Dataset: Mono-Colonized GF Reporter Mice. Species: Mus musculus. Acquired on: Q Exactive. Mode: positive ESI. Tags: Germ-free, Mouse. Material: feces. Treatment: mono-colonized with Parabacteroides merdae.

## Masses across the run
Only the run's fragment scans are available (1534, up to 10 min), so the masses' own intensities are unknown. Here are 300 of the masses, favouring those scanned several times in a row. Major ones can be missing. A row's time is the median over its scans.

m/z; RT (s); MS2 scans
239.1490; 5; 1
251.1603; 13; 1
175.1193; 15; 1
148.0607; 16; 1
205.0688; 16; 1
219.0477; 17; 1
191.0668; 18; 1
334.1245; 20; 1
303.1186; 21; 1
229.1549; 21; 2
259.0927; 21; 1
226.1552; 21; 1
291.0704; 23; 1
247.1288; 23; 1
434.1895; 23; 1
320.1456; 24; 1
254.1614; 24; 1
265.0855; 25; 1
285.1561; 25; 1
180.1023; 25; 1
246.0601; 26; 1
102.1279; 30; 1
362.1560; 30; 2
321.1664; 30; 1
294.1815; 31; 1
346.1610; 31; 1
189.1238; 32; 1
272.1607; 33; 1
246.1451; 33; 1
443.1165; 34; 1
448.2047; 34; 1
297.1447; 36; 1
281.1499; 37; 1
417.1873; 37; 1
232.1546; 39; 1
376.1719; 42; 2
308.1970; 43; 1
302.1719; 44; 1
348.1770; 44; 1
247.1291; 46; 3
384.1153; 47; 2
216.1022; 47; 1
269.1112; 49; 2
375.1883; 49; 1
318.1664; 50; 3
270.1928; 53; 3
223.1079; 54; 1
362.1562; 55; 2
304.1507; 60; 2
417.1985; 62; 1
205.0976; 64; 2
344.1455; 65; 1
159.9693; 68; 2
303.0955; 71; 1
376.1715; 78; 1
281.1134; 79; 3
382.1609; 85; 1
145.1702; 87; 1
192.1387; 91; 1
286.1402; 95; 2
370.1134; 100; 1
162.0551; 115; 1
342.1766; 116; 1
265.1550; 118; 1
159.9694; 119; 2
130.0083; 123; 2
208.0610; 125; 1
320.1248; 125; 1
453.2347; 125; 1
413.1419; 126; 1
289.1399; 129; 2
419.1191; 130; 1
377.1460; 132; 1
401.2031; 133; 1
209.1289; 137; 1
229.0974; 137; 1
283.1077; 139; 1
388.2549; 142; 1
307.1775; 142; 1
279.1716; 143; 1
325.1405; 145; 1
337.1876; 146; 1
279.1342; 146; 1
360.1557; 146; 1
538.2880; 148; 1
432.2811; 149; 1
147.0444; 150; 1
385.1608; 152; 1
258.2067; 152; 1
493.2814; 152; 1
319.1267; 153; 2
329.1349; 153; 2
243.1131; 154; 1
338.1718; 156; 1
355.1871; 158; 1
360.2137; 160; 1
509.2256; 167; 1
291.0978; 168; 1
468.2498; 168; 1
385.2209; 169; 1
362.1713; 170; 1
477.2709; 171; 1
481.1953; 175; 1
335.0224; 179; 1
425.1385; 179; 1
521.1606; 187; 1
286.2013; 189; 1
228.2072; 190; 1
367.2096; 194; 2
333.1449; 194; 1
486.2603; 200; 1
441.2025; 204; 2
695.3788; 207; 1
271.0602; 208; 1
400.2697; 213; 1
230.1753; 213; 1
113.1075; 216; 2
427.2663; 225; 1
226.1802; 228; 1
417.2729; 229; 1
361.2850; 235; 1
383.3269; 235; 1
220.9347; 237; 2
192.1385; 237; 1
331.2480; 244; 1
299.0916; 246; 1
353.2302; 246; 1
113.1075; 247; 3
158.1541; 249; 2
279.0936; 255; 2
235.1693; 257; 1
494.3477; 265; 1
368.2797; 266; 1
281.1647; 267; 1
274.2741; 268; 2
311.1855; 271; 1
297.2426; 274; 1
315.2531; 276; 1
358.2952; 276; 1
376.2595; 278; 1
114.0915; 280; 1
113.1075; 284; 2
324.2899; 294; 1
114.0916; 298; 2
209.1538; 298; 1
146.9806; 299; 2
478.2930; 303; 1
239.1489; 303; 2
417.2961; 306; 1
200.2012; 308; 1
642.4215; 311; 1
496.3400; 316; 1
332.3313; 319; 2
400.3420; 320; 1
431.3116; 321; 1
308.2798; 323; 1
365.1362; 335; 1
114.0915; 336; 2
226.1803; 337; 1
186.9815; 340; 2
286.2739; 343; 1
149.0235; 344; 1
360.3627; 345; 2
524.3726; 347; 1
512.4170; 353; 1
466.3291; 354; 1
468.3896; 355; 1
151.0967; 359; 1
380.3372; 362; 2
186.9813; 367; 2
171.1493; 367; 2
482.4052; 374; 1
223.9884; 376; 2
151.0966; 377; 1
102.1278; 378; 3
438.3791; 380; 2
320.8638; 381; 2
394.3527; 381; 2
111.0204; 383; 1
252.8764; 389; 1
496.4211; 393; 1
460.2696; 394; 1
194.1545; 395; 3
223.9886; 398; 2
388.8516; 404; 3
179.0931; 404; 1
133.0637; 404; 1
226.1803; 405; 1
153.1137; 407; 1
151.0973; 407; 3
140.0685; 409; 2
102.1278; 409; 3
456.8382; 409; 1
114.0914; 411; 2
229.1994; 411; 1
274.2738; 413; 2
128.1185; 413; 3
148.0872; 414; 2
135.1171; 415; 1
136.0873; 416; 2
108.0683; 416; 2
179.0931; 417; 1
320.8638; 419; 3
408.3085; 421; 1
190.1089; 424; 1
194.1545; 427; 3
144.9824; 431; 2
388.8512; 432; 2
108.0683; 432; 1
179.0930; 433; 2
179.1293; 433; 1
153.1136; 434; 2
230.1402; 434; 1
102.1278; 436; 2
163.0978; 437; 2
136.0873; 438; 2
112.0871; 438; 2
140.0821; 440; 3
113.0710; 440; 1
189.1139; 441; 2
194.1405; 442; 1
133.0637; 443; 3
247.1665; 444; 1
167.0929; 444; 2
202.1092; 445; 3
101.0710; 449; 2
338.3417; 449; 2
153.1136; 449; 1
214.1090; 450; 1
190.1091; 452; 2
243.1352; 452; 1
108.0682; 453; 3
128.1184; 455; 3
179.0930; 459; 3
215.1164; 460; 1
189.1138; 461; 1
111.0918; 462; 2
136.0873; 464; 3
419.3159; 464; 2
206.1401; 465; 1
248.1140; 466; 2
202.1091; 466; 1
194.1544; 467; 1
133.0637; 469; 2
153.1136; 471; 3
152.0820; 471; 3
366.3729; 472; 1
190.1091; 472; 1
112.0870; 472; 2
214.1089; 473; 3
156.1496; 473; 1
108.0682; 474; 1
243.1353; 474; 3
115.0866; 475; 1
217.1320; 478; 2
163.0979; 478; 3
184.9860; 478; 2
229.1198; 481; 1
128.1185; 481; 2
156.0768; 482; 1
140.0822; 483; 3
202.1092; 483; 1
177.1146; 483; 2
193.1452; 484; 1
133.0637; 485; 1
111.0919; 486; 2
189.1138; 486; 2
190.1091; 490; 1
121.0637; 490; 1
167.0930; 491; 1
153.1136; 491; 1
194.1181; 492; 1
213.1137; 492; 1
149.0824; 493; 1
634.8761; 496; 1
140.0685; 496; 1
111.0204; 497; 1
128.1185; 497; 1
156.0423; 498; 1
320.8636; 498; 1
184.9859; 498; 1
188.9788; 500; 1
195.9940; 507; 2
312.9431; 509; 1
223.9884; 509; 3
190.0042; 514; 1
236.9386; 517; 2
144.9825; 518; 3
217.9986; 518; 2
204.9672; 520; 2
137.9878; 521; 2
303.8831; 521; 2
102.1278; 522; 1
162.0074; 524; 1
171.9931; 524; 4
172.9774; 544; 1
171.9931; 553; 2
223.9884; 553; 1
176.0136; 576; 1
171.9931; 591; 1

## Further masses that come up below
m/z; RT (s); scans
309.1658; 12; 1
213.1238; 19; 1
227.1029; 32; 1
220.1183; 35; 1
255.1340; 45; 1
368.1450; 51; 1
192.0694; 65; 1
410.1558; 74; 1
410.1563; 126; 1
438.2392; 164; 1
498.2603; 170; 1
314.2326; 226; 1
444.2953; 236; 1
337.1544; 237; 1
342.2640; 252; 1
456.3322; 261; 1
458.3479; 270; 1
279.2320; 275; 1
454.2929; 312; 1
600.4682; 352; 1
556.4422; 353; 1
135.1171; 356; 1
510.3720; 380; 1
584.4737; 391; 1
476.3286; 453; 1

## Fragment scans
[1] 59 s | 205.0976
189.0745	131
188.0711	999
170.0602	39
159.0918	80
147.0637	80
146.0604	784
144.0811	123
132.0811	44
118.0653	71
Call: Tryptophan, C11H12N2O2, [M+H]+, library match (level 2). SMILES OC(=O)C(N)Cc1c[nH]c2ccccc12 Ambiguous: O=C(O)CNCc1c[nH]c2ccccc12 fits too.
Peak assignments: 118.0653 C8H8N+; 132.0811 C9H10N+; 144.0811 C10H10N+; 146.0604 C9H8NO+; 159.0918 C10H11N2+; 170.0602 C11H8NO+; 188.0711 C11H10NO2+

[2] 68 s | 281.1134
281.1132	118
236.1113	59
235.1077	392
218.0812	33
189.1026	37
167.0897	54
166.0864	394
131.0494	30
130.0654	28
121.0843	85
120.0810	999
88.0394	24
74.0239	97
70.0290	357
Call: Tentatively beta-aspartyl-phenylalanine, NC(CC(=O)NC(Cc1ccccc1)C(=O)O)C(=O)O (C13H16N2O5, [M+H]+). Confidence 0.62.
Possible structures for C13H16N2O5 [M+H]+ (probability): beta-aspartyl-phenylalanine, NC(CC(=O)NC(Cc1ccccc1)C(=O)O)C(=O)O, p=62%; Asp-Phe, NC(CC(=O)O)C(=O)NC(Cc1ccccc1)C(=O)O, p=5%; something else, p=33%
Peak assignments: 70.0290 C3H4NO+; 74.0239 C2H4NO2+; 120.0810 C8H10N+; 166.0864 C9H12NO2+; 235.1077 C12H15N2O3+; 281.1132 C13H17N2O5+ precursor

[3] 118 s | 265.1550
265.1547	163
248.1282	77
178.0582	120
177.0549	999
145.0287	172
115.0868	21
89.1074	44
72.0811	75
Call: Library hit: Feruloylputrescine; C14H20N2O3; [M+H]+; COc1cc(C=CC(=O)NCCCCN)ccc1O.
Peak assignments: 72.0811 C4H10N+ from *CCCCN; 89.1074 C4H13N2+ from *NCCCCN; 115.0868 C5H11N2O+ from *C(=O)NCCCCN; 145.0287 C9H5O2+; 177.0549 C10H9O3+ feruloyl acylium; 248.1282 C14H18NO3+; 265.1547 C14H21N2O3+ precursor

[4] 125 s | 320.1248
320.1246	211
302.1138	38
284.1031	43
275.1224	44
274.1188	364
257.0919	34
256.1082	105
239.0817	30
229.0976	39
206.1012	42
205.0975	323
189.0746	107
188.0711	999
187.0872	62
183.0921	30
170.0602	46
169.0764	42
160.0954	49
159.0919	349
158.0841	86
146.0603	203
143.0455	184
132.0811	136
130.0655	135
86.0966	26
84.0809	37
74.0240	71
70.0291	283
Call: [M+H]+ of C15H17N3O5; a weak lead is NC(CC(=O)NC(Cc1c[nH]c2ccccc12)C(=O)O)C(=O)O or something close to it. Confidence 0.52. Likely class: Carboxylic acids and derivatives.
Possible structures for C15H17N3O5 [M+H]+ (probability): NC(CC(=O)NC(Cc1c[nH]c2ccccc12)C(=O)O)C(=O)O, p=40%; aspartyltryptophan, NC(CC(=O)O)C(=O)NC(Cc1c[nH]c2ccccc12)C(=O)O, p=21%; something else, p=39%
Peak assignments: 70.0291 C3H4NO+; 74.0240 C2H4NO2+; 130.0655 C9H8N+; 132.0811 C9H10N+; 143.0455 C5H7N2O3+; 146.0603 C9H8NO+; 159.0919 C10H11N2+; 169.0764 C11H9N2+; 170.0602 C11H8NO+; 187.0872 C11H11N2O+; 188.0711 C11H10NO2+; 205.0975 C11H13N2O2+; 256.1082 C14H14N3O2+; 274.1188 C14H16N3O3+; 284.1031 C15H14N3O3+; 320.1246 C15H18N3O5+ precursor

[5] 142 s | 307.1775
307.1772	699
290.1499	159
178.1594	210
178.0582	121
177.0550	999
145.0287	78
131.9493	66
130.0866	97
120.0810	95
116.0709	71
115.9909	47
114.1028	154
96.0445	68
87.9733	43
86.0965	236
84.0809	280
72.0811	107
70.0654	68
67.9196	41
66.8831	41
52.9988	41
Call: [M+H]+ of C15H22N4O3: Feruloyl agmatine, COc1cc(C=CC(=O)NCCCCNC(=N)N)ccc1O, or an isomer much like it. Confidence 0.91.
Possible structures for C15H22N4O3 [M+H]+ (probability): Feruloyl agmatine, COc1cc(C=CC(=O)NCCCCNC(=N)N)ccc1O, p=44%; something else, p=56%
Peak assignments: 70.0654 C4H8N+; 72.0811 C4H10N+; 84.0809 C5H10N+; 86.0965 C5H12N+; 96.0445 C5H6NO+; 114.1028 C5H12N3+; 116.0709 C5H10NO2+; 120.0810 C8H10N+; 130.0866 C6H12NO2+; 145.0287 C9H5O2+; 177.0550 C10H9O3+; 178.1594 C12H20N+; 290.1499 C15H20N3O3+; 307.1772 C15H23N4O3+ precursor

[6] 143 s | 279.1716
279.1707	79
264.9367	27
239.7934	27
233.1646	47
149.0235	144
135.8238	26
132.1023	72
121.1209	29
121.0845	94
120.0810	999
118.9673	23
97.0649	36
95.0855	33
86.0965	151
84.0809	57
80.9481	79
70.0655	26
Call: Level 2: H-Phe-Leu-OH | C15H22N2O3 | [M+H]+ | C(c1ccccc1)C(N)C(=O)NC(CC(C)C)C(=O)O The isomer Phenylalanylisoleucine (CCC(C)C(NC(=O)C(N)Cc1ccccc1)C(=O)O) fits about as well.
Peak assignments: 70.0655 C4H8N+; 84.0809 C5H10N+; 86.0965 C5H12N+; 120.0810 C8H10N+; 132.1023 C6H14NO2+; 233.1646 C14H21N2O+; 279.1707 C15H23N2O3+ precursor

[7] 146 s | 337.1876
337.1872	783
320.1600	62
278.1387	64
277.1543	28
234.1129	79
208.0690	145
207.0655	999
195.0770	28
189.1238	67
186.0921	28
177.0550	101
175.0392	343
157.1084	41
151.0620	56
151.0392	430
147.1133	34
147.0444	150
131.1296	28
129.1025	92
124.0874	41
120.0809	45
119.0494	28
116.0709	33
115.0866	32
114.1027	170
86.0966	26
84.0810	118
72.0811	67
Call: Likely Sinapoylagmatine, COc1cc(C=CC(=O)NCCCCN=C(N)N)cc(OC)c1O or a close isomer (C16H24N4O4, [M+H]+). Confidence 0.83.
Possible structures for C16H24N4O4 [M+H]+ (probability): Sinapoylagmatine, COc1cc(C=CC(=O)NCCCCN=C(N)N)cc(OC)c1O, p=42%; something else, p=58%
Peak assignments: 72.0811 C4H10N+; 84.0810 C5H10N+; 114.1027 C5H12N3+; 120.0809 C8H10N+; 124.0874 C6H10N3+; 129.1025 C6H13N2O+; 147.0444 C9H7O2+; 151.0392 C8H7O3+; 151.0620 C6H7N4O+; 157.1084 C6H13N4O+; 175.0392 C10H7O3+; 177.0550 C10H9O3+; 189.1238 C8H17N2O3+; 207.0655 C11H11O4+; 234.1129 C13H16NO3+; 278.1387 C15H20NO4+; 320.1600 C16H22N3O4+; 337.1872 C16H25N4O4+ precursor

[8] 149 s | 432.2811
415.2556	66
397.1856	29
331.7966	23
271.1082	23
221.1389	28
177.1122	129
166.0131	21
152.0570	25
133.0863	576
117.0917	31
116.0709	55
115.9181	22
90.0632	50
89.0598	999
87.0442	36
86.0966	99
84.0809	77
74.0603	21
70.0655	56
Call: Likely Nonaethylene glycol, OCCOCCOCCOCCOCCOCCOCCOCCOCCO (C18H38O10, [M+NH4]+). Confidence 0.85. Likely class: Organooxygen compounds.
Possible structures for C18H38O10 [M+NH4]+ (probability): Nonaethylene glycol, OCCOCCOCCOCCOCCOCCOCCOCCOCCO, p=85%; something else, p=15%
Peak assignments: 89.0598 C4H9O2+ from *CCOCCO; 133.0863 C6H13O3+ from *CCOCCOCCO; 177.1122 C8H17O4+ from *CCOCCOCCOCCO; 415.2556 C18H39O10+

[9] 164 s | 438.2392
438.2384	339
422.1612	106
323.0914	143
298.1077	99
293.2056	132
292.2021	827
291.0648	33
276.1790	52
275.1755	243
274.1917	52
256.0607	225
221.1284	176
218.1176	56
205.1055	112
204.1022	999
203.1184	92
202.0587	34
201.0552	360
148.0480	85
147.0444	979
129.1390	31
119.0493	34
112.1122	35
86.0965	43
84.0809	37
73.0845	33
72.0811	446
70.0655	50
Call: Tentative: Dicoumaroyl Spermidine (C25H31N3O4, [M+H]+), O=C(C=Cc1ccc(O)cc1)NCCCCNCCCNC(=O)C=Cc1ccc(O)cc1, or a close isomer.
Peak assignments: 72.0811 C4H10N+; 119.0493 C8H7O+; 129.1390 C7H17N2+; 147.0444 C9H7O2+; 203.1184 C12H15N2O+; 204.1022 C12H14NO2+; 221.1284 C12H17N2O2+; 274.1917 C16H24N3O+; 275.1755 C16H23N2O2+; 292.2021 C16H26N3O2+; 438.2384 C25H32N3O4+ precursor

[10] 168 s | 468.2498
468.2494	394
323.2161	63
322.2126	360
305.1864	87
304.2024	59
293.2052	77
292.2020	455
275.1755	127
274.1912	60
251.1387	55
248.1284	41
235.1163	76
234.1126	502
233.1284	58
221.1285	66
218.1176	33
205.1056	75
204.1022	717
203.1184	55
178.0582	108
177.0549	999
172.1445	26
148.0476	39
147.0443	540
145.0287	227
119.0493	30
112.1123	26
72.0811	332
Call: [M+H]+ of C26H33N3O5; a weak lead is COc1cc(C=CC(=O)NCCCCN(CCCN)C(=O)C=Cc2ccc(O)cc2)ccc1O or something close to it. Confidence 0.53. Likely class: Cinnamic acids and derivatives.
Possible structures for C26H33N3O5 [M+H]+ (probability): COc1cc(C=CC(=O)NCCCCN(CCCN)C(=O)C=Cc2ccc(O)cc2)ccc1O, p=12%; COc1cc(C=CC(=O)NCCCCNCCCNC(=O)C=Cc2ccc(O)cc2)ccc1O, p=11%; COc1cc(C=CC(=O)N(CCCCN)CCCNC(=O)C=Cc2ccc(O)cc2)ccc1O, p=10%; COc1cc(C=CC(=O)NCCCNCCCCNC(=O)C=Cc2ccc(O)cc2)ccc1O, p=5%; something else, p=62%
Peak assignments: 72.0811 C4H10N+; 145.0287 C9H5O2+; 147.0443 C9H7O2+; 177.0549 C10H9O3+; 203.1184 C12H15N2O+; 204.1022 C12H14NO2+; 221.1285 C12H17N2O2+; 233.1284 C13H17N2O2+; 234.1126 C13H16NO3+; 248.1284 C14H18NO3+; 251.1387 C13H19N2O3+; 274.1912 C16H24N3O+; 275.1755 C16H23N2O2+; 292.2020 C16H26N3O2+; 304.2024 C17H26N3O2+; 305.1864 C17H25N2O3+; 322.2126 C17H28N3O3+; 468.2494 C26H34N3O5+ precursor

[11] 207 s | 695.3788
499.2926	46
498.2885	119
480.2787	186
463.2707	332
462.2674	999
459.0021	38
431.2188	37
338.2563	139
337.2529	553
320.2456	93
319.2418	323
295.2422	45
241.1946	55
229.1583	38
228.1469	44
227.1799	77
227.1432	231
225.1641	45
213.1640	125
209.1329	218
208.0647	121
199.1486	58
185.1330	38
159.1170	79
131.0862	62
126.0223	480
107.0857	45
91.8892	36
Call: [M+NH4]+ of C32H55NO12S; a weak lead is CC(CCC(=O)NCCS(=O)(=O)O)C1CCC2C3C(O)CC4CC(OC5OC(CO)C(O)C(O)C5O)CCC4(C)C3CC(O)C12C or something close to it. Confidence 0.52.
Possible structures for C32H55NO12S [M+NH4]+ (probability): CC(CCC(=O)NCCS(=O)(=O)O)C1CCC2C3C(O)CC4CC(OC5OC(CO)C(O)C(O)C5O)CCC4(C)C3CC(O)C12C, p=16%; something else, p=84%
Peak assignments: 107.0857 C8H11+; 126.0223 C2H8NO3S+; 131.0862 C10H11+; 159.1170 C12H15+; 199.1486 C15H19+; 208.0647 C7H14NO4S+; 213.1640 C16H21+; 225.1641 C17H21+; 227.1432 C16H19O+; 227.1799 C17H23+; 241.1946 C18H25+; 295.2422 C22H31+; 480.2787 C22H42NO10+; 498.2885 C26H44NO6S+

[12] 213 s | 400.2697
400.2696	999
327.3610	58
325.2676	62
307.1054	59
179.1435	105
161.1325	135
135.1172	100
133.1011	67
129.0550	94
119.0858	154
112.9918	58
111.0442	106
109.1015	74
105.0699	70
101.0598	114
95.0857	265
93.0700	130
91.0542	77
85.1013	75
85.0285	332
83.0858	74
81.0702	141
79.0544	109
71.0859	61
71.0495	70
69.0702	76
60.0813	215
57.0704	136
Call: CAR 14:2;O2, C21H37NO6, [M+H]+; acylcarnitine by its class-specific fragments.
Peak assignments: 57.0704 C4H9+; 60.0813 C3H10N+; 69.0702 C5H9+; 71.0495 C4H7O+; 71.0859 C5H11+; 79.0544 C6H7+; 81.0702 C6H9+; 83.0858 C6H11+; 85.0285 C4H5O2+; 85.1013 C6H13+; 91.0542 C7H7+; 93.0700 C7H9+; 95.0857 C7H11+; 101.0598 C5H9O2+; 105.0699 C8H9+; 109.1015 C8H13+; 111.0442 C6H7O2+; 119.0858 C9H11+; 129.0550 C6H9O3+; 133.1011 C10H13+; 135.1172 C10H15+; 161.1325 C12H17+; 179.1435 C12H19O+; 400.2696 C21H38NO6+ precursor

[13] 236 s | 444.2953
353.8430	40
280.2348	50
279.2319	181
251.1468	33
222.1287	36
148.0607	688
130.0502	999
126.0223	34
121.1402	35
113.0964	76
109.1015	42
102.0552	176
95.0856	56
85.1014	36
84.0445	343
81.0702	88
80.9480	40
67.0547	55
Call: [M+H]+ of C23H41NO7; a weak lead is 2-(17-carboxyheptadecanoylamino)pentanedioic acid, O=C(O)CCCCCCCCCCCCCCCCC(=O)NC(CCC(=O)O)C(=O)O or something close to it. Confidence 0.52.
Possible structures for C23H41NO7 [M+H]+ (probability): 2-(17-carboxyheptadecanoylamino)pentanedioic acid, O=C(O)CCCCCCCCCCCCCCCCC(=O)NC(CCC(=O)O)C(=O)O, p=17%; O=C(O)CCC(NC(=O)CCCCCCCC1OC1CCCCCCCCO)C(=O)O (in silico), p=5%; CCCCCCC(O)CC1OC1CCCCCCCC(=O)NC(CCC(=O)O)C(=O)O (in silico), p=4%; something else, p=74%
Peak assignments: 67.0547 C5H7+; 81.0702 C6H9+; 84.0445 C4H6NO+; 95.0856 C7H11+; 102.0552 C4H8NO2+; 109.1015 C8H13+; 113.0964 C7H13O+; 130.0502 C5H8NO3+; 148.0607 C5H10NO4+; 279.2319 C18H31O2+

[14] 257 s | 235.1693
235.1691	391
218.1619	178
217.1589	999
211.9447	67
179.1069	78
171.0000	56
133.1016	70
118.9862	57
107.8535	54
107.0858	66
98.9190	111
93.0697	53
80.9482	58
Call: [M+H]+ of C15H22O2; a weak lead is Valerenic acid, CC(=CC1CCC(C)C2CCC(C)=C12)C(=O)O or something close to it. Confidence 0.55.
Possible structures for C15H22O2 [M+H]+ (probability): Valerenic acid, CC(=CC1CCC(C)C2CCC(C)=C12)C(=O)O, p=42%; something else, p=58%
Peak assignments: 93.0697 C7H9+; 107.0858 C8H11+; 133.1016 C10H13+; 179.1069 C11H15O2+; 217.1589 C15H21O+; 235.1691 C15H23O2+ precursor

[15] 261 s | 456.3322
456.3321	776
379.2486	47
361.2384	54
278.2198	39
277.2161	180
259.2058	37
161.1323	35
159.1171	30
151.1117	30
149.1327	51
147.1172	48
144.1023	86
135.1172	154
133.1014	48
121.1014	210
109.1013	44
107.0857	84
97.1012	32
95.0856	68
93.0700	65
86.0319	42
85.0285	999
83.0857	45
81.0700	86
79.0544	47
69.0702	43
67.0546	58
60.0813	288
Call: Lipid: CAR 18:2;O2 (C25H45NO6, [M+H]+).
Peak assignments: 60.0813 C3H10N+; 67.0546 C5H7+; 69.0702 C5H9+; 79.0544 C6H7+; 81.0700 C6H9+; 83.0857 C6H11+; 85.0285 C4H5O2+; 93.0700 C7H9+; 95.0856 C7H11+; 107.0857 C8H11+; 109.1013 C8H13+; 121.1014 C9H13+; 133.1014 C10H13+; 135.1172 C10H15+; 144.1023 C7H14NO2+; 147.1172 C11H15+; 149.1327 C11H17+; 277.2161 C18H29O2+; 361.2384 C22H33O4+; 379.2486 C22H35O5+; 456.3321 C25H46NO6+ precursor

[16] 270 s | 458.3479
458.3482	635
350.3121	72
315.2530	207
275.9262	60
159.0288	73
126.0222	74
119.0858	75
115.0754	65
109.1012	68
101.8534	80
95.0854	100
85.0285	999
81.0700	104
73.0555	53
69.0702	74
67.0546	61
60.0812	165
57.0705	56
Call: CAR 18:1;O2, C25H47NO6, [M+H]+; acylcarnitine by its class-specific fragments.
Peak assignments: 57.0705 C4H9+; 60.0812 C3H10N+; 67.0546 C5H7+; 69.0702 C5H9+; 81.0700 C6H9+; 85.0285 C4H5O2+; 95.0854 C7H11+; 109.1012 C8H13+; 115.0754 C6H11O2+; 119.0858 C9H11+; 159.0288 C6H7O5+; 315.2530 C18H35O4+; 458.3482 C25H48NO6+ precursor

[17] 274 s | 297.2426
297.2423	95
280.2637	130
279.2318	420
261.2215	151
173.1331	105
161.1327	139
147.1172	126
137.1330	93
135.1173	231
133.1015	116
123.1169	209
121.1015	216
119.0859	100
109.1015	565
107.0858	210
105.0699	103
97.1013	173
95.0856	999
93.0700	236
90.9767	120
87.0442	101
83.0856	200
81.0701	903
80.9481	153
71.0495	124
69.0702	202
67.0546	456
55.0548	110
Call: A weak lead: FA 18:1;O2, C18H34O4, [M+H-H2O]+. Confidence 0.55.
Peak assignments: 55.0548 C4H7+; 67.0546 C5H7+; 69.0702 C5H9+; 71.0495 C4H7O+; 81.0701 C6H9+; 83.0856 C6H11+; 87.0442 C4H7O2+; 93.0700 C7H9+; 95.0856 C7H11+; 97.1013 C7H13+; 105.0699 C8H9+; 107.0858 C8H11+; 109.1015 C8H13+; 119.0859 C9H11+; 121.1015 C9H13+; 123.1169 C9H15+; 133.1015 C10H13+; 135.1173 C10H15+; 137.1330 C10H17+; 147.1172 C11H15+; 161.1327 C12H17+; 261.2215 C18H29O+; 279.2318 C18H31O2+; 297.2423 C18H33O3+ precursor

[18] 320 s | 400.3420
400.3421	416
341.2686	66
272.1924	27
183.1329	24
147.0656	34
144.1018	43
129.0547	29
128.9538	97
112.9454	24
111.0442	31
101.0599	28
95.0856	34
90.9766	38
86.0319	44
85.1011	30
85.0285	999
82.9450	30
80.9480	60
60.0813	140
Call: Lipid: CAR 16:0 (C23H45NO4, [M+H]+).
Peak assignments: 60.0813 C3H10N+; 85.0285 C4H5O2+; 144.1018 C7H14NO2+; 341.2686 C20H37O4+; 400.3421 C23H46NO4+ precursor

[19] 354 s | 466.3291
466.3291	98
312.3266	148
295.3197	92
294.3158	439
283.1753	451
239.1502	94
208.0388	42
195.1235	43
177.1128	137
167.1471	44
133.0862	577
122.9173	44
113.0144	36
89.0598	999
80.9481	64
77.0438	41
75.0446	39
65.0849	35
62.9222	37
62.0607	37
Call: A weak lead: LPE O-18:1, C23H48NO6P, [M+H]+. Confidence 0.61.
Peak assignments: 294.3158 C20H40N+; 312.3266 C20H42NO+; 466.3291 C23H49NO6P+ precursor

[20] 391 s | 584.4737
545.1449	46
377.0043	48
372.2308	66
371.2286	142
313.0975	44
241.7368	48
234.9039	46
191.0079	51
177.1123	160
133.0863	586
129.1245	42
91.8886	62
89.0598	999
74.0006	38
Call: [M+NH4]+ of C30H62O9; a weak lead is CCCCCCCCCCCCCCOCCOCCOCCOCCOCCOCCOCCOCCO or something close to it. Confidence 0.59.
Peak assignments: 89.0598 C4H9O2+; 133.0863 C6H13O3+; 177.1123 C8H17O4+; 371.2286 C16H35O9+

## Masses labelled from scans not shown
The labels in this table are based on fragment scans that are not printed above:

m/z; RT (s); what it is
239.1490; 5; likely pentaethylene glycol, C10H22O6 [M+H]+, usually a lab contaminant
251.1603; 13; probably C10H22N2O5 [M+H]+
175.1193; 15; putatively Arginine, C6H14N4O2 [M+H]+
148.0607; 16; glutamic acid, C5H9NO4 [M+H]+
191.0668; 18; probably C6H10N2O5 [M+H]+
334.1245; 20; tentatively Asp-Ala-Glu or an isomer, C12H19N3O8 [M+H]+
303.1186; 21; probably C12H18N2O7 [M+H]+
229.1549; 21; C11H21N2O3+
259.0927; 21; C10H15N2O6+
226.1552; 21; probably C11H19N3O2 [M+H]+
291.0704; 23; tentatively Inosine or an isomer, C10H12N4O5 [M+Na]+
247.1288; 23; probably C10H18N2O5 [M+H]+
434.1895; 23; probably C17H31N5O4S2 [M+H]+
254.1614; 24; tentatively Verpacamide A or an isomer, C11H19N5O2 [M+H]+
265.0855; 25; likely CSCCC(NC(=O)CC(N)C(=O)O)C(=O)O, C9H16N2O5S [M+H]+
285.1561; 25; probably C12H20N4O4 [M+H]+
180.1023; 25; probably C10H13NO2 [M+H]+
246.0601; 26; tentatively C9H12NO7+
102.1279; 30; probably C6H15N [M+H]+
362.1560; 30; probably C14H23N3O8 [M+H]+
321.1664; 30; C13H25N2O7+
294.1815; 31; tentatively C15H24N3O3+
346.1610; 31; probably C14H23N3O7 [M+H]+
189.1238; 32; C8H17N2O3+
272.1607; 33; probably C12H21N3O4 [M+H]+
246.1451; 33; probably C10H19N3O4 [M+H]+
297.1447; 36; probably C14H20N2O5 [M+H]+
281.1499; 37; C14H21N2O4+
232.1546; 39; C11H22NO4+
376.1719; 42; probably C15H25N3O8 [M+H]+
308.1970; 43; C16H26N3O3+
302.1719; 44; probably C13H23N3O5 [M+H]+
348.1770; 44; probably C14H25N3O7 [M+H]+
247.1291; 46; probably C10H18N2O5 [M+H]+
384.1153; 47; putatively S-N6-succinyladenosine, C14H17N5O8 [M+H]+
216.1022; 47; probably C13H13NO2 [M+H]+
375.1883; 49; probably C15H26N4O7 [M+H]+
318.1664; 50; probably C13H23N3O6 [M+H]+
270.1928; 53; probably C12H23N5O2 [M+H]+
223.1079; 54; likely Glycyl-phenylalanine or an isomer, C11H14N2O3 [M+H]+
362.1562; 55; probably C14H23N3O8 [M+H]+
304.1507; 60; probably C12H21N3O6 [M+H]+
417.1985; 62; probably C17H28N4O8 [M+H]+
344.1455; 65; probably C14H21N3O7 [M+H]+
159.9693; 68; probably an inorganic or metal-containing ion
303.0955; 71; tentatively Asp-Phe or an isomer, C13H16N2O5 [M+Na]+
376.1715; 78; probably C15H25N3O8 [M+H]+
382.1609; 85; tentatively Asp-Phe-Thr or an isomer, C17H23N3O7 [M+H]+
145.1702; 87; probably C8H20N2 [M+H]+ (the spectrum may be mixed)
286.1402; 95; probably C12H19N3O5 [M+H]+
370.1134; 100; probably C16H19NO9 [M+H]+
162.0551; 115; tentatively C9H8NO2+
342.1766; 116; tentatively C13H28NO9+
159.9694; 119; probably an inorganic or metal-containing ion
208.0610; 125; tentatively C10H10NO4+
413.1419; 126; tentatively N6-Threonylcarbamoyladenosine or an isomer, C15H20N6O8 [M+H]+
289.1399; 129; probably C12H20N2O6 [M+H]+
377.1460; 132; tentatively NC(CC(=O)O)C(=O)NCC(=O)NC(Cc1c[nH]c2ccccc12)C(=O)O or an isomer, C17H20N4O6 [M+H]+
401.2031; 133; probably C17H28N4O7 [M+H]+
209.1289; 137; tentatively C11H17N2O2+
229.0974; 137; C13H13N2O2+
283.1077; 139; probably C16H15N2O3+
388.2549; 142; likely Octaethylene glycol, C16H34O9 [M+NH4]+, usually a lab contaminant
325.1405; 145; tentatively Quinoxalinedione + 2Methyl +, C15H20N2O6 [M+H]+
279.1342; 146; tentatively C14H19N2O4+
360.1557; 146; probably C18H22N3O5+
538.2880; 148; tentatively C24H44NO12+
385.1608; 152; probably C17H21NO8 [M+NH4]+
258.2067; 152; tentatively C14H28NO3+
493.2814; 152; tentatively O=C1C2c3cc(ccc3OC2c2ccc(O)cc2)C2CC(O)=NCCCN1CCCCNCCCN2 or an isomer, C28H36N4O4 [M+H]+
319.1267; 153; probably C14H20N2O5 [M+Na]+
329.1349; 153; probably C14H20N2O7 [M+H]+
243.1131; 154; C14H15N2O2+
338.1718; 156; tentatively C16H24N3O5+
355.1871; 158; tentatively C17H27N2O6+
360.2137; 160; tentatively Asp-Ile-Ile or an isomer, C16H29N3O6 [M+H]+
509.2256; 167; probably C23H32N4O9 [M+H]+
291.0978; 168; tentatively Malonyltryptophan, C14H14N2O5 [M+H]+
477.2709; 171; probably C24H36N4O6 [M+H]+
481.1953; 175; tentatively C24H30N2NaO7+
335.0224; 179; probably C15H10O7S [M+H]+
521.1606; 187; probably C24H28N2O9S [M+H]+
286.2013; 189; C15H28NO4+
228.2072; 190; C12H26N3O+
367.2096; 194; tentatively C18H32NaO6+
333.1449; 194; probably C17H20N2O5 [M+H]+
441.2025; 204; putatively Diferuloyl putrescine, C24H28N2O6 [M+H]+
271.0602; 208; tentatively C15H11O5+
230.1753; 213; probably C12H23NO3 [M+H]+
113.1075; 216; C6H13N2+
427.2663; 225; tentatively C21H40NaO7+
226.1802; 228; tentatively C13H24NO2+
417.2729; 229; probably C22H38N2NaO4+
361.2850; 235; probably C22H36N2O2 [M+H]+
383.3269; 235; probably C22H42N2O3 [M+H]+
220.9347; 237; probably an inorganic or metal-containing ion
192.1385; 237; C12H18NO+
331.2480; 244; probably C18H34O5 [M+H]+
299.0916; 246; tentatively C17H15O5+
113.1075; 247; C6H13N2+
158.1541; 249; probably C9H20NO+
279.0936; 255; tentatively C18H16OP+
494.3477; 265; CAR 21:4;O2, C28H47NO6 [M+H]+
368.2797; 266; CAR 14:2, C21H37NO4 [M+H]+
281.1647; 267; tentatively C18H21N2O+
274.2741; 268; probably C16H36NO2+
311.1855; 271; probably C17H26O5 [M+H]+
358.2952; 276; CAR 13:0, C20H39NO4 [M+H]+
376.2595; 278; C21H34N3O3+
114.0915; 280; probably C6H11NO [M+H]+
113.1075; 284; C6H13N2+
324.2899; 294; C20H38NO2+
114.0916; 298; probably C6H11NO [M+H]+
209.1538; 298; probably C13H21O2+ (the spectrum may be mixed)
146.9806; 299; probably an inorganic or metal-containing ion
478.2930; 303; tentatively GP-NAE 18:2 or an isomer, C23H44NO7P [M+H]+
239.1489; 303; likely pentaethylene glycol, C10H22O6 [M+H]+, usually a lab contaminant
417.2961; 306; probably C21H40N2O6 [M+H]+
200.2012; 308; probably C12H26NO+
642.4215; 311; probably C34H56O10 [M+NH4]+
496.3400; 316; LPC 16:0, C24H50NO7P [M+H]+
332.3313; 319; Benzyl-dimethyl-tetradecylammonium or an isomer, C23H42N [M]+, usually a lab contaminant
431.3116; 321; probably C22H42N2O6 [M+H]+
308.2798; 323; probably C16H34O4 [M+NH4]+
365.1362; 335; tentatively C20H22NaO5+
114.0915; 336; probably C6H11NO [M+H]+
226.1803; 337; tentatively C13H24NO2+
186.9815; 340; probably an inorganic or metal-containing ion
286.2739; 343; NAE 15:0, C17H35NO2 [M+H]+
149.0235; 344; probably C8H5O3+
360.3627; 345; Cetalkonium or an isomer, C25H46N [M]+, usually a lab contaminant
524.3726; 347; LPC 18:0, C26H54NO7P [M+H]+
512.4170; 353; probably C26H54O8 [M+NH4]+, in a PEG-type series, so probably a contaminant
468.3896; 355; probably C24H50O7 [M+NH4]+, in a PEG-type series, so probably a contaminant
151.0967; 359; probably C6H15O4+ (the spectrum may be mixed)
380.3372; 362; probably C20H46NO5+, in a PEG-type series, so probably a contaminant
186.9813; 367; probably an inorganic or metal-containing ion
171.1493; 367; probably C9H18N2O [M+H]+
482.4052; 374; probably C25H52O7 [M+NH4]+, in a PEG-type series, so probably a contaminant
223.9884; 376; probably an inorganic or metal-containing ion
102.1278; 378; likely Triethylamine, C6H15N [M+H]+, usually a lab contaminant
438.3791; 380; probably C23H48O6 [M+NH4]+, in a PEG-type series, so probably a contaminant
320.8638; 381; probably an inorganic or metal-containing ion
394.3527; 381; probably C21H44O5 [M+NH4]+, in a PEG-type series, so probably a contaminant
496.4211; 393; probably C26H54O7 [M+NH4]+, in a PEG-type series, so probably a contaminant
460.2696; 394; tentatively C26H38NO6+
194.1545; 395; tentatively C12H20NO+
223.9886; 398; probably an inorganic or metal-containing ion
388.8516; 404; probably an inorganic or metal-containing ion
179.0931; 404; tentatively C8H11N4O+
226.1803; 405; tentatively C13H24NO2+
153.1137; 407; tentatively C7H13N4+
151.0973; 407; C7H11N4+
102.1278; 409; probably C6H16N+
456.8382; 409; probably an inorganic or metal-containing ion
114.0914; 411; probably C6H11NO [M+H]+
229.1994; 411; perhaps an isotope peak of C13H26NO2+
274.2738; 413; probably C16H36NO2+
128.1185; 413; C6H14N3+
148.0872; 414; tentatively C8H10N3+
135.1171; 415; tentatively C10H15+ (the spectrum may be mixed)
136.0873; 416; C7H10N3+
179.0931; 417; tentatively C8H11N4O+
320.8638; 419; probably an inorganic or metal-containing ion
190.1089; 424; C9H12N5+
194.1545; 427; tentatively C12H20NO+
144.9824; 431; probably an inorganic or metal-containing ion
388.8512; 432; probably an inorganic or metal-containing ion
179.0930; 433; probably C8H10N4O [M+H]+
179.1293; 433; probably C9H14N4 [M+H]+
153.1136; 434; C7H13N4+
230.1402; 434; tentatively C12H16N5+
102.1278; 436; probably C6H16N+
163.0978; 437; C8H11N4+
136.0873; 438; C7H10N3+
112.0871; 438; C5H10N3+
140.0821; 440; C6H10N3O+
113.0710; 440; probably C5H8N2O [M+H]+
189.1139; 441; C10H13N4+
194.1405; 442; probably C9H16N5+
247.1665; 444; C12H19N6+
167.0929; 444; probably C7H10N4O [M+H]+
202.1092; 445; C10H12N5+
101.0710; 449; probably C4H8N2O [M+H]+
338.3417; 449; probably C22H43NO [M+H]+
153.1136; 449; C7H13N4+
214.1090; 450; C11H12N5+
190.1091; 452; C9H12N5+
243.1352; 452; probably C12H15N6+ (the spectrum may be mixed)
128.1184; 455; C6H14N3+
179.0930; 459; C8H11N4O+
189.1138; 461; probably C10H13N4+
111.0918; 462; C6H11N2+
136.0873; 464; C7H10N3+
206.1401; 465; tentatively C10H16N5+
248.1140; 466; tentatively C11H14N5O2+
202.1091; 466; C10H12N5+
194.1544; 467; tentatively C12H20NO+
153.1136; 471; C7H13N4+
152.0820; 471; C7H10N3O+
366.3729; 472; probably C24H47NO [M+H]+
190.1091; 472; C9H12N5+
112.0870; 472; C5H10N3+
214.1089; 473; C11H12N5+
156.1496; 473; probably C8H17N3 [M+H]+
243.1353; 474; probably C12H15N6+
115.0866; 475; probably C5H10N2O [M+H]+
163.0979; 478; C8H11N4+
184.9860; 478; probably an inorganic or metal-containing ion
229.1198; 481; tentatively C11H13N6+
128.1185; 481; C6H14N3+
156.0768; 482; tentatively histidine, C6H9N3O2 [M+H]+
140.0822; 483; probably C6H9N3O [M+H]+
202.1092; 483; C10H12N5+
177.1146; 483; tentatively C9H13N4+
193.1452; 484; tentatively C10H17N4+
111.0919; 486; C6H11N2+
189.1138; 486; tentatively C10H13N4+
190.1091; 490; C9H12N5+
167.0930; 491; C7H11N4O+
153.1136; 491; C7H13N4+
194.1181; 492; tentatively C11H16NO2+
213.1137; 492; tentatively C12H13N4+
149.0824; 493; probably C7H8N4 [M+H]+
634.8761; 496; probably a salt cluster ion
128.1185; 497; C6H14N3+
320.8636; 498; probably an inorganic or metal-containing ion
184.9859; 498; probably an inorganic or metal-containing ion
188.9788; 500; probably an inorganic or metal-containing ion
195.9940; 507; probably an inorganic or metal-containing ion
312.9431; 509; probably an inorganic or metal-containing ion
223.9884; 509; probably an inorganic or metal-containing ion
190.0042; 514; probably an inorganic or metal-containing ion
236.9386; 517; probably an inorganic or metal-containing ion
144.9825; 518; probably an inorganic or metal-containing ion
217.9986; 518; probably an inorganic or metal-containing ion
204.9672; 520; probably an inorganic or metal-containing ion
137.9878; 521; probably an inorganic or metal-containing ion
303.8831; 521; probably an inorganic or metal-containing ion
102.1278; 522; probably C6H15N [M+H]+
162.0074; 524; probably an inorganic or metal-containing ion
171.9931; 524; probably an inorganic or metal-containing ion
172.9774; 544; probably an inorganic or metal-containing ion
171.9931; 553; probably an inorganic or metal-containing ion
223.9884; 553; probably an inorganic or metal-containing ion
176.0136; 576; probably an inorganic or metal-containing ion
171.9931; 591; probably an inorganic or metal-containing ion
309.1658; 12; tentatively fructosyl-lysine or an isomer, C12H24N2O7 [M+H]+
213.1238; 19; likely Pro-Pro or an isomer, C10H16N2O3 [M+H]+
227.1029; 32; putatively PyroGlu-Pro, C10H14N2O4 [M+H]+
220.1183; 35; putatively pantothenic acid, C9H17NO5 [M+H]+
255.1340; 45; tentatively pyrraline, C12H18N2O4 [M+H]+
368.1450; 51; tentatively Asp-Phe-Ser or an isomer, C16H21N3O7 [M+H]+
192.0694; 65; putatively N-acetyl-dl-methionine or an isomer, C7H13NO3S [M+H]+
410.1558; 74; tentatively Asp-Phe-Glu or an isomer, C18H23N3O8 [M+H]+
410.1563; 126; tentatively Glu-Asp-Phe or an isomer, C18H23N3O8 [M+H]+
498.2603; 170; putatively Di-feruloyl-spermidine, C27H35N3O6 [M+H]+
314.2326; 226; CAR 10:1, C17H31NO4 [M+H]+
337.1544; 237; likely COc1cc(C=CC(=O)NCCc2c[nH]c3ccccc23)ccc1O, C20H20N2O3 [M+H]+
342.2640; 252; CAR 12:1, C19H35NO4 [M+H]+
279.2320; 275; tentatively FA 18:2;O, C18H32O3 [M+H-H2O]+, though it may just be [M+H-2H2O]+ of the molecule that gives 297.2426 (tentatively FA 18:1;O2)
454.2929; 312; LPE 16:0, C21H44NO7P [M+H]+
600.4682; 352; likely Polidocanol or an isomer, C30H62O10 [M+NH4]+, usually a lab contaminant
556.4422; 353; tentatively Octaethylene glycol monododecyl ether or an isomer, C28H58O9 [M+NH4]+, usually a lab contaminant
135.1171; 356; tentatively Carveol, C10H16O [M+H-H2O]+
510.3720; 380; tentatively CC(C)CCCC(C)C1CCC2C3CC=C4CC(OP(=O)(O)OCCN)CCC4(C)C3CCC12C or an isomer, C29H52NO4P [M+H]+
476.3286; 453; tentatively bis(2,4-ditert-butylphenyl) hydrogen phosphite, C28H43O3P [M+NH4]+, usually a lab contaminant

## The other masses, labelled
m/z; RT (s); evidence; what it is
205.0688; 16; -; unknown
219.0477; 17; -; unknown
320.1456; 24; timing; probably [M+NH4]+ of the molecule that gives 303.1186 (C12H18N2O7)
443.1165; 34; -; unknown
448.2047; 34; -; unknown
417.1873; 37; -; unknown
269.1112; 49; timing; probably [M+Na]+ of the molecule that gives 247.1291 (C10H18N2O5)
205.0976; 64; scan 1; putatively Tryptophan or an isomer, C11H12N2O2 [M+H]+
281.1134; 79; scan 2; tentatively beta-aspartyl-phenylalanine, C13H16N2O5 [M+H]+
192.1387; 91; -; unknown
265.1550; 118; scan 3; putatively Feruloylputrescine, C14H20N2O3 [M+H]+
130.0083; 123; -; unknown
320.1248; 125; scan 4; tentatively NC(CC(=O)NC(Cc1c[nH]c2ccccc12)C(=O)O)C(=O)O or an isomer, C15H17N3O5 [M+H]+
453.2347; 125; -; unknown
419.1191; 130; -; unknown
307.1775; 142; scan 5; Feruloyl agmatine or an isomer, C15H22N4O3 [M+H]+
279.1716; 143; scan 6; putatively H-Phe-Leu-OH or an isomer, C15H22N2O3 [M+H]+
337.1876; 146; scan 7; likely Sinapoylagmatine or an isomer, C16H24N4O4 [M+H]+
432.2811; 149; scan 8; likely Nonaethylene glycol, C18H38O10 [M+NH4]+, usually a lab contaminant
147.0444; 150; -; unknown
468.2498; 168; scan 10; tentatively COc1cc(C=CC(=O)NCCCCN(CCCN)C(=O)C=Cc2ccc(O)cc2)ccc1O or an isomer, C26H33N3O5 [M+H]+
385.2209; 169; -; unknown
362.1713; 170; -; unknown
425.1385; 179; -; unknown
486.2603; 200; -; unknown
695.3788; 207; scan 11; tentatively CC(CCC(=O)NCCS(=O)(=O)O)C1CCC2C3C(O)CC4CC(OC5OC(CO)C(O)C(O)C5O)CCC4(C)C3CC(O)C12C or an isomer, C32H55NO12S [M+NH4]+
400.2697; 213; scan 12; CAR 14:2;O2, C21H37NO6 [M+H]+
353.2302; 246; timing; probably [M+Na]+ of the molecule that gives 331.2480 (C18H34O5)
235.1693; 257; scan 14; tentatively Valerenic acid or an isomer, C15H22O2 [M+H]+
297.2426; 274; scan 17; tentatively FA 18:1;O2, C18H34O4 [M+H-H2O]+
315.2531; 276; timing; probably [M+H]+ of the molecule that gives 297.2426 (tentatively FA 18:1;O2)
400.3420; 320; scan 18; CAR 16:0, C23H45NO4 [M+H]+
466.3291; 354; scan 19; tentatively LPE O-18:1, C23H48NO6P [M+H]+
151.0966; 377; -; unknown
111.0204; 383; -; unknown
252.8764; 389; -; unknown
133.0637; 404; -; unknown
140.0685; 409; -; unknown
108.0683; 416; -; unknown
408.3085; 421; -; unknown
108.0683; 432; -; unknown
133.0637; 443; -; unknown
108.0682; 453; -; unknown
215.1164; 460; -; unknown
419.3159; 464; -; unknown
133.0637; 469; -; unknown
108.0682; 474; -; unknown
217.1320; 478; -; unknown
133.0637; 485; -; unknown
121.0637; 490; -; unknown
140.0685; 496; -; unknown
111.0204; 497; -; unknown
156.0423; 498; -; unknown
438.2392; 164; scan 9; tentatively Dicoumaroyl Spermidine or an isomer, C25H31N3O4 [M+H]+
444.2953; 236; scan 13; tentatively 2-(17-carboxyheptadecanoylamino)pentanedioic acid or an isomer, C23H41NO7 [M+H]+
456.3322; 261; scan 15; CAR 18:2;O2, C25H45NO6 [M+H]+
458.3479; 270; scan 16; CAR 18:1;O2, C25H47NO6 [M+H]+
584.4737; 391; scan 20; tentatively CCCCCCCCCCCCCCOCCOCCOCCOCCOCCOCCOCCOCCO or an isomer, C30H62O9 [M+NH4]+, usually a lab contaminant

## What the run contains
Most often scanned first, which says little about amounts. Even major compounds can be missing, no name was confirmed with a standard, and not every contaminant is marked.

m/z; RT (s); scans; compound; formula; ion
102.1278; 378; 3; likely Triethylamine, usually a lab contaminant; C6H15N; [M+H]+
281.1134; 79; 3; tentatively beta-aspartyl-phenylalanine; C13H16N2O5; [M+H]+
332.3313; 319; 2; Benzyl-dimethyl-tetradecylammonium or an isomer, usually a lab contaminant; C23H42N; [M]+
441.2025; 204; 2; putatively Diferuloyl putrescine; C24H28N2O6; [M+H]+
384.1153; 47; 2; putatively S-N6-succinyladenosine; C14H17N5O8; [M+H]+
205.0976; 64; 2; putatively Tryptophan or an isomer; C11H12N2O2; [M+H]+
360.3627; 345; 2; Cetalkonium or an isomer, usually a lab contaminant; C25H46N; [M]+
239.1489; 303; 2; likely pentaethylene glycol, usually a lab contaminant; C10H22O6; [M+H]+
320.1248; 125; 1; tentatively NC(CC(=O)NC(Cc1c[nH]c2ccccc12)C(=O)O)C(=O)O or an isomer; C15H17N3O5; [M+H]+
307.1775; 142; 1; Feruloyl agmatine or an isomer; C15H22N4O3; [M+H]+
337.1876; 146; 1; likely Sinapoylagmatine or an isomer; C16H24N4O4; [M+H]+
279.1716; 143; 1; putatively H-Phe-Leu-OH or an isomer; C15H22N2O3; [M+H]+
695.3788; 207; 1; tentatively CC(CCC(=O)NCCS(=O)(=O)O)C1CCC2C3C(O)CC4CC(OC5OC(CO)C(O)C(O)C5O)CCC4(C)C3CC(O)C12C or an isomer; C32H55NO12S; [M+NH4]+
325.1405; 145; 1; tentatively Quinoxalinedione + 2Methyl +; C15H20N2O6; [M+H]+
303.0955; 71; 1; tentatively Asp-Phe or an isomer; C13H16N2O5; [M+Na]+
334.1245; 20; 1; tentatively Asp-Ala-Glu or an isomer; C12H19N3O8; [M+H]+
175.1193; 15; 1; putatively Arginine; C6H14N4O2; [M+H]+
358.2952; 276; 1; CAR 13:0; C20H39NO4; [M+H]+
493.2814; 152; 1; tentatively O=C1C2c3cc(ccc3OC2c2ccc(O)cc2)C2CC(O)=NCCCN1CCCCNCCCN2 or an isomer; C28H36N4O4; [M+H]+
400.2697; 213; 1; CAR 14:2;O2; C21H37NO6; [M+H]+
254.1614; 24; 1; tentatively Verpacamide A or an isomer; C11H19N5O2; [M+H]+
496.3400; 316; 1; LPC 16:0; C24H50NO7P; [M+H]+
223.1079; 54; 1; likely Glycyl-phenylalanine or an isomer; C11H14N2O3; [M+H]+
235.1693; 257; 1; tentatively Valerenic acid or an isomer; C15H22O2; [M+H]+
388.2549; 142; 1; likely Octaethylene glycol, usually a lab contaminant; C16H34O9; [M+NH4]+
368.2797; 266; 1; CAR 14:2; C21H37NO4; [M+H]+
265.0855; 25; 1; likely CSCCC(NC(=O)CC(N)C(=O)O)C(=O)O; C9H16N2O5S; [M+H]+
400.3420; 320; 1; CAR 16:0; C23H45NO4; [M+H]+
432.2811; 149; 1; likely Nonaethylene glycol, usually a lab contaminant; C18H38O10; [M+NH4]+
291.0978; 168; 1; tentatively Malonyltryptophan; C14H14N2O5; [M+H]+
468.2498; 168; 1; tentatively COc1cc(C=CC(=O)NCCCCN(CCCN)C(=O)C=Cc2ccc(O)cc2)ccc1O or an isomer; C26H33N3O5; [M+H]+
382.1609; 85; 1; tentatively Asp-Phe-Thr or an isomer; C17H23N3O7; [M+H]+
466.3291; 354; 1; tentatively LPE O-18:1; C23H48NO6P; [M+H]+
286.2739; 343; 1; NAE 15:0; C17H35NO2; [M+H]+
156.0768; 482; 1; tentatively histidine; C6H9N3O2; [M+H]+
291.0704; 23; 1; tentatively Inosine or an isomer; C10H12N4O5; [M+Na]+
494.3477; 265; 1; CAR 21:4;O2; C28H47NO6; [M+H]+
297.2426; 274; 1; tentatively FA 18:1;O2; C18H34O4; [M+H-H2O]+
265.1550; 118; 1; putatively Feruloylputrescine; C14H20N2O3; [M+H]+
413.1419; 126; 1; tentatively N6-Threonylcarbamoyladenosine or an isomer; C15H20N6O8; [M+H]+
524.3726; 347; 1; LPC 18:0; C26H54NO7P; [M+H]+
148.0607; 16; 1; glutamic acid; C5H9NO4; [M+H]+
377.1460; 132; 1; tentatively NC(CC(=O)O)C(=O)NCC(=O)NC(Cc1c[nH]c2ccccc12)C(=O)O or an isomer; C17H20N4O6; [M+H]+
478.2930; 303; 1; tentatively GP-NAE 18:2 or an isomer; C23H44NO7P; [M+H]+
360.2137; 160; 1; tentatively Asp-Ile-Ile or an isomer; C16H29N3O6; [M+H]+
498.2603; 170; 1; putatively Di-feruloyl-spermidine; C27H35N3O6; [M+H]+
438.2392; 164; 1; tentatively Dicoumaroyl Spermidine or an isomer; C25H31N3O4; [M+H]+
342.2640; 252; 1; CAR 12:1; C19H35NO4; [M+H]+
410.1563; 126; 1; tentatively Glu-Asp-Phe or an isomer; C18H23N3O8; [M+H]+
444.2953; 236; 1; tentatively 2-(17-carboxyheptadecanoylamino)pentanedioic acid or an isomer; C23H41NO7; [M+H]+
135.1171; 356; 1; tentatively Carveol; C10H16O; [M+H-H2O]+
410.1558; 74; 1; tentatively Asp-Phe-Glu or an isomer; C18H23N3O8; [M+H]+
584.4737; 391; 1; tentatively CCCCCCCCCCCCCCOCCOCCOCCOCCOCCOCCOCCOCCO or an isomer, usually a lab contaminant; C30H62O9; [M+NH4]+
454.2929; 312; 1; LPE 16:0; C21H44NO7P; [M+H]+
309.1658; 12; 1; tentatively fructosyl-lysine or an isomer; C12H24N2O7; [M+H]+
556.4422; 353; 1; tentatively Octaethylene glycol monododecyl ether or an isomer, usually a lab contaminant; C28H58O9; [M+NH4]+
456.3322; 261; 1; CAR 18:2;O2; C25H45NO6; [M+H]+
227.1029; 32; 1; putatively PyroGlu-Pro; C10H14N2O4; [M+H]+
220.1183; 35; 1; putatively pantothenic acid; C9H17NO5; [M+H]+
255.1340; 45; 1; tentatively pyrraline; C12H18N2O4; [M+H]+
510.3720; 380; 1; tentatively CC(C)CCCC(C)C1CCC2C3CC=C4CC(OP(=O)(O)OCCN)CCC4(C)C3CCC12C or an isomer; C29H52NO4P; [M+H]+
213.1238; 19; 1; likely Pro-Pro or an isomer; C10H16N2O3; [M+H]+
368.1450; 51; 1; tentatively Asp-Phe-Ser or an isomer; C16H21N3O7; [M+H]+
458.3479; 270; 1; CAR 18:1;O2; C25H47NO6; [M+H]+
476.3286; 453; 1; tentatively bis(2,4-ditert-butylphenyl) hydrogen phosphite, usually a lab contaminant; C28H43O3P; [M+NH4]+
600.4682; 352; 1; likely Polidocanol or an isomer, usually a lab contaminant; C30H62O10; [M+NH4]+
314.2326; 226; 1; CAR 10:1; C17H31NO4; [M+H]+
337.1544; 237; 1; likely COc1cc(C=CC(=O)NCCc2c[nH]c3ccccc23)ccc1O; C20H20N2O3; [M+H]+
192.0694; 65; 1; putatively N-acetyl-dl-methionine or an isomer; C7H13NO3S; [M+H]+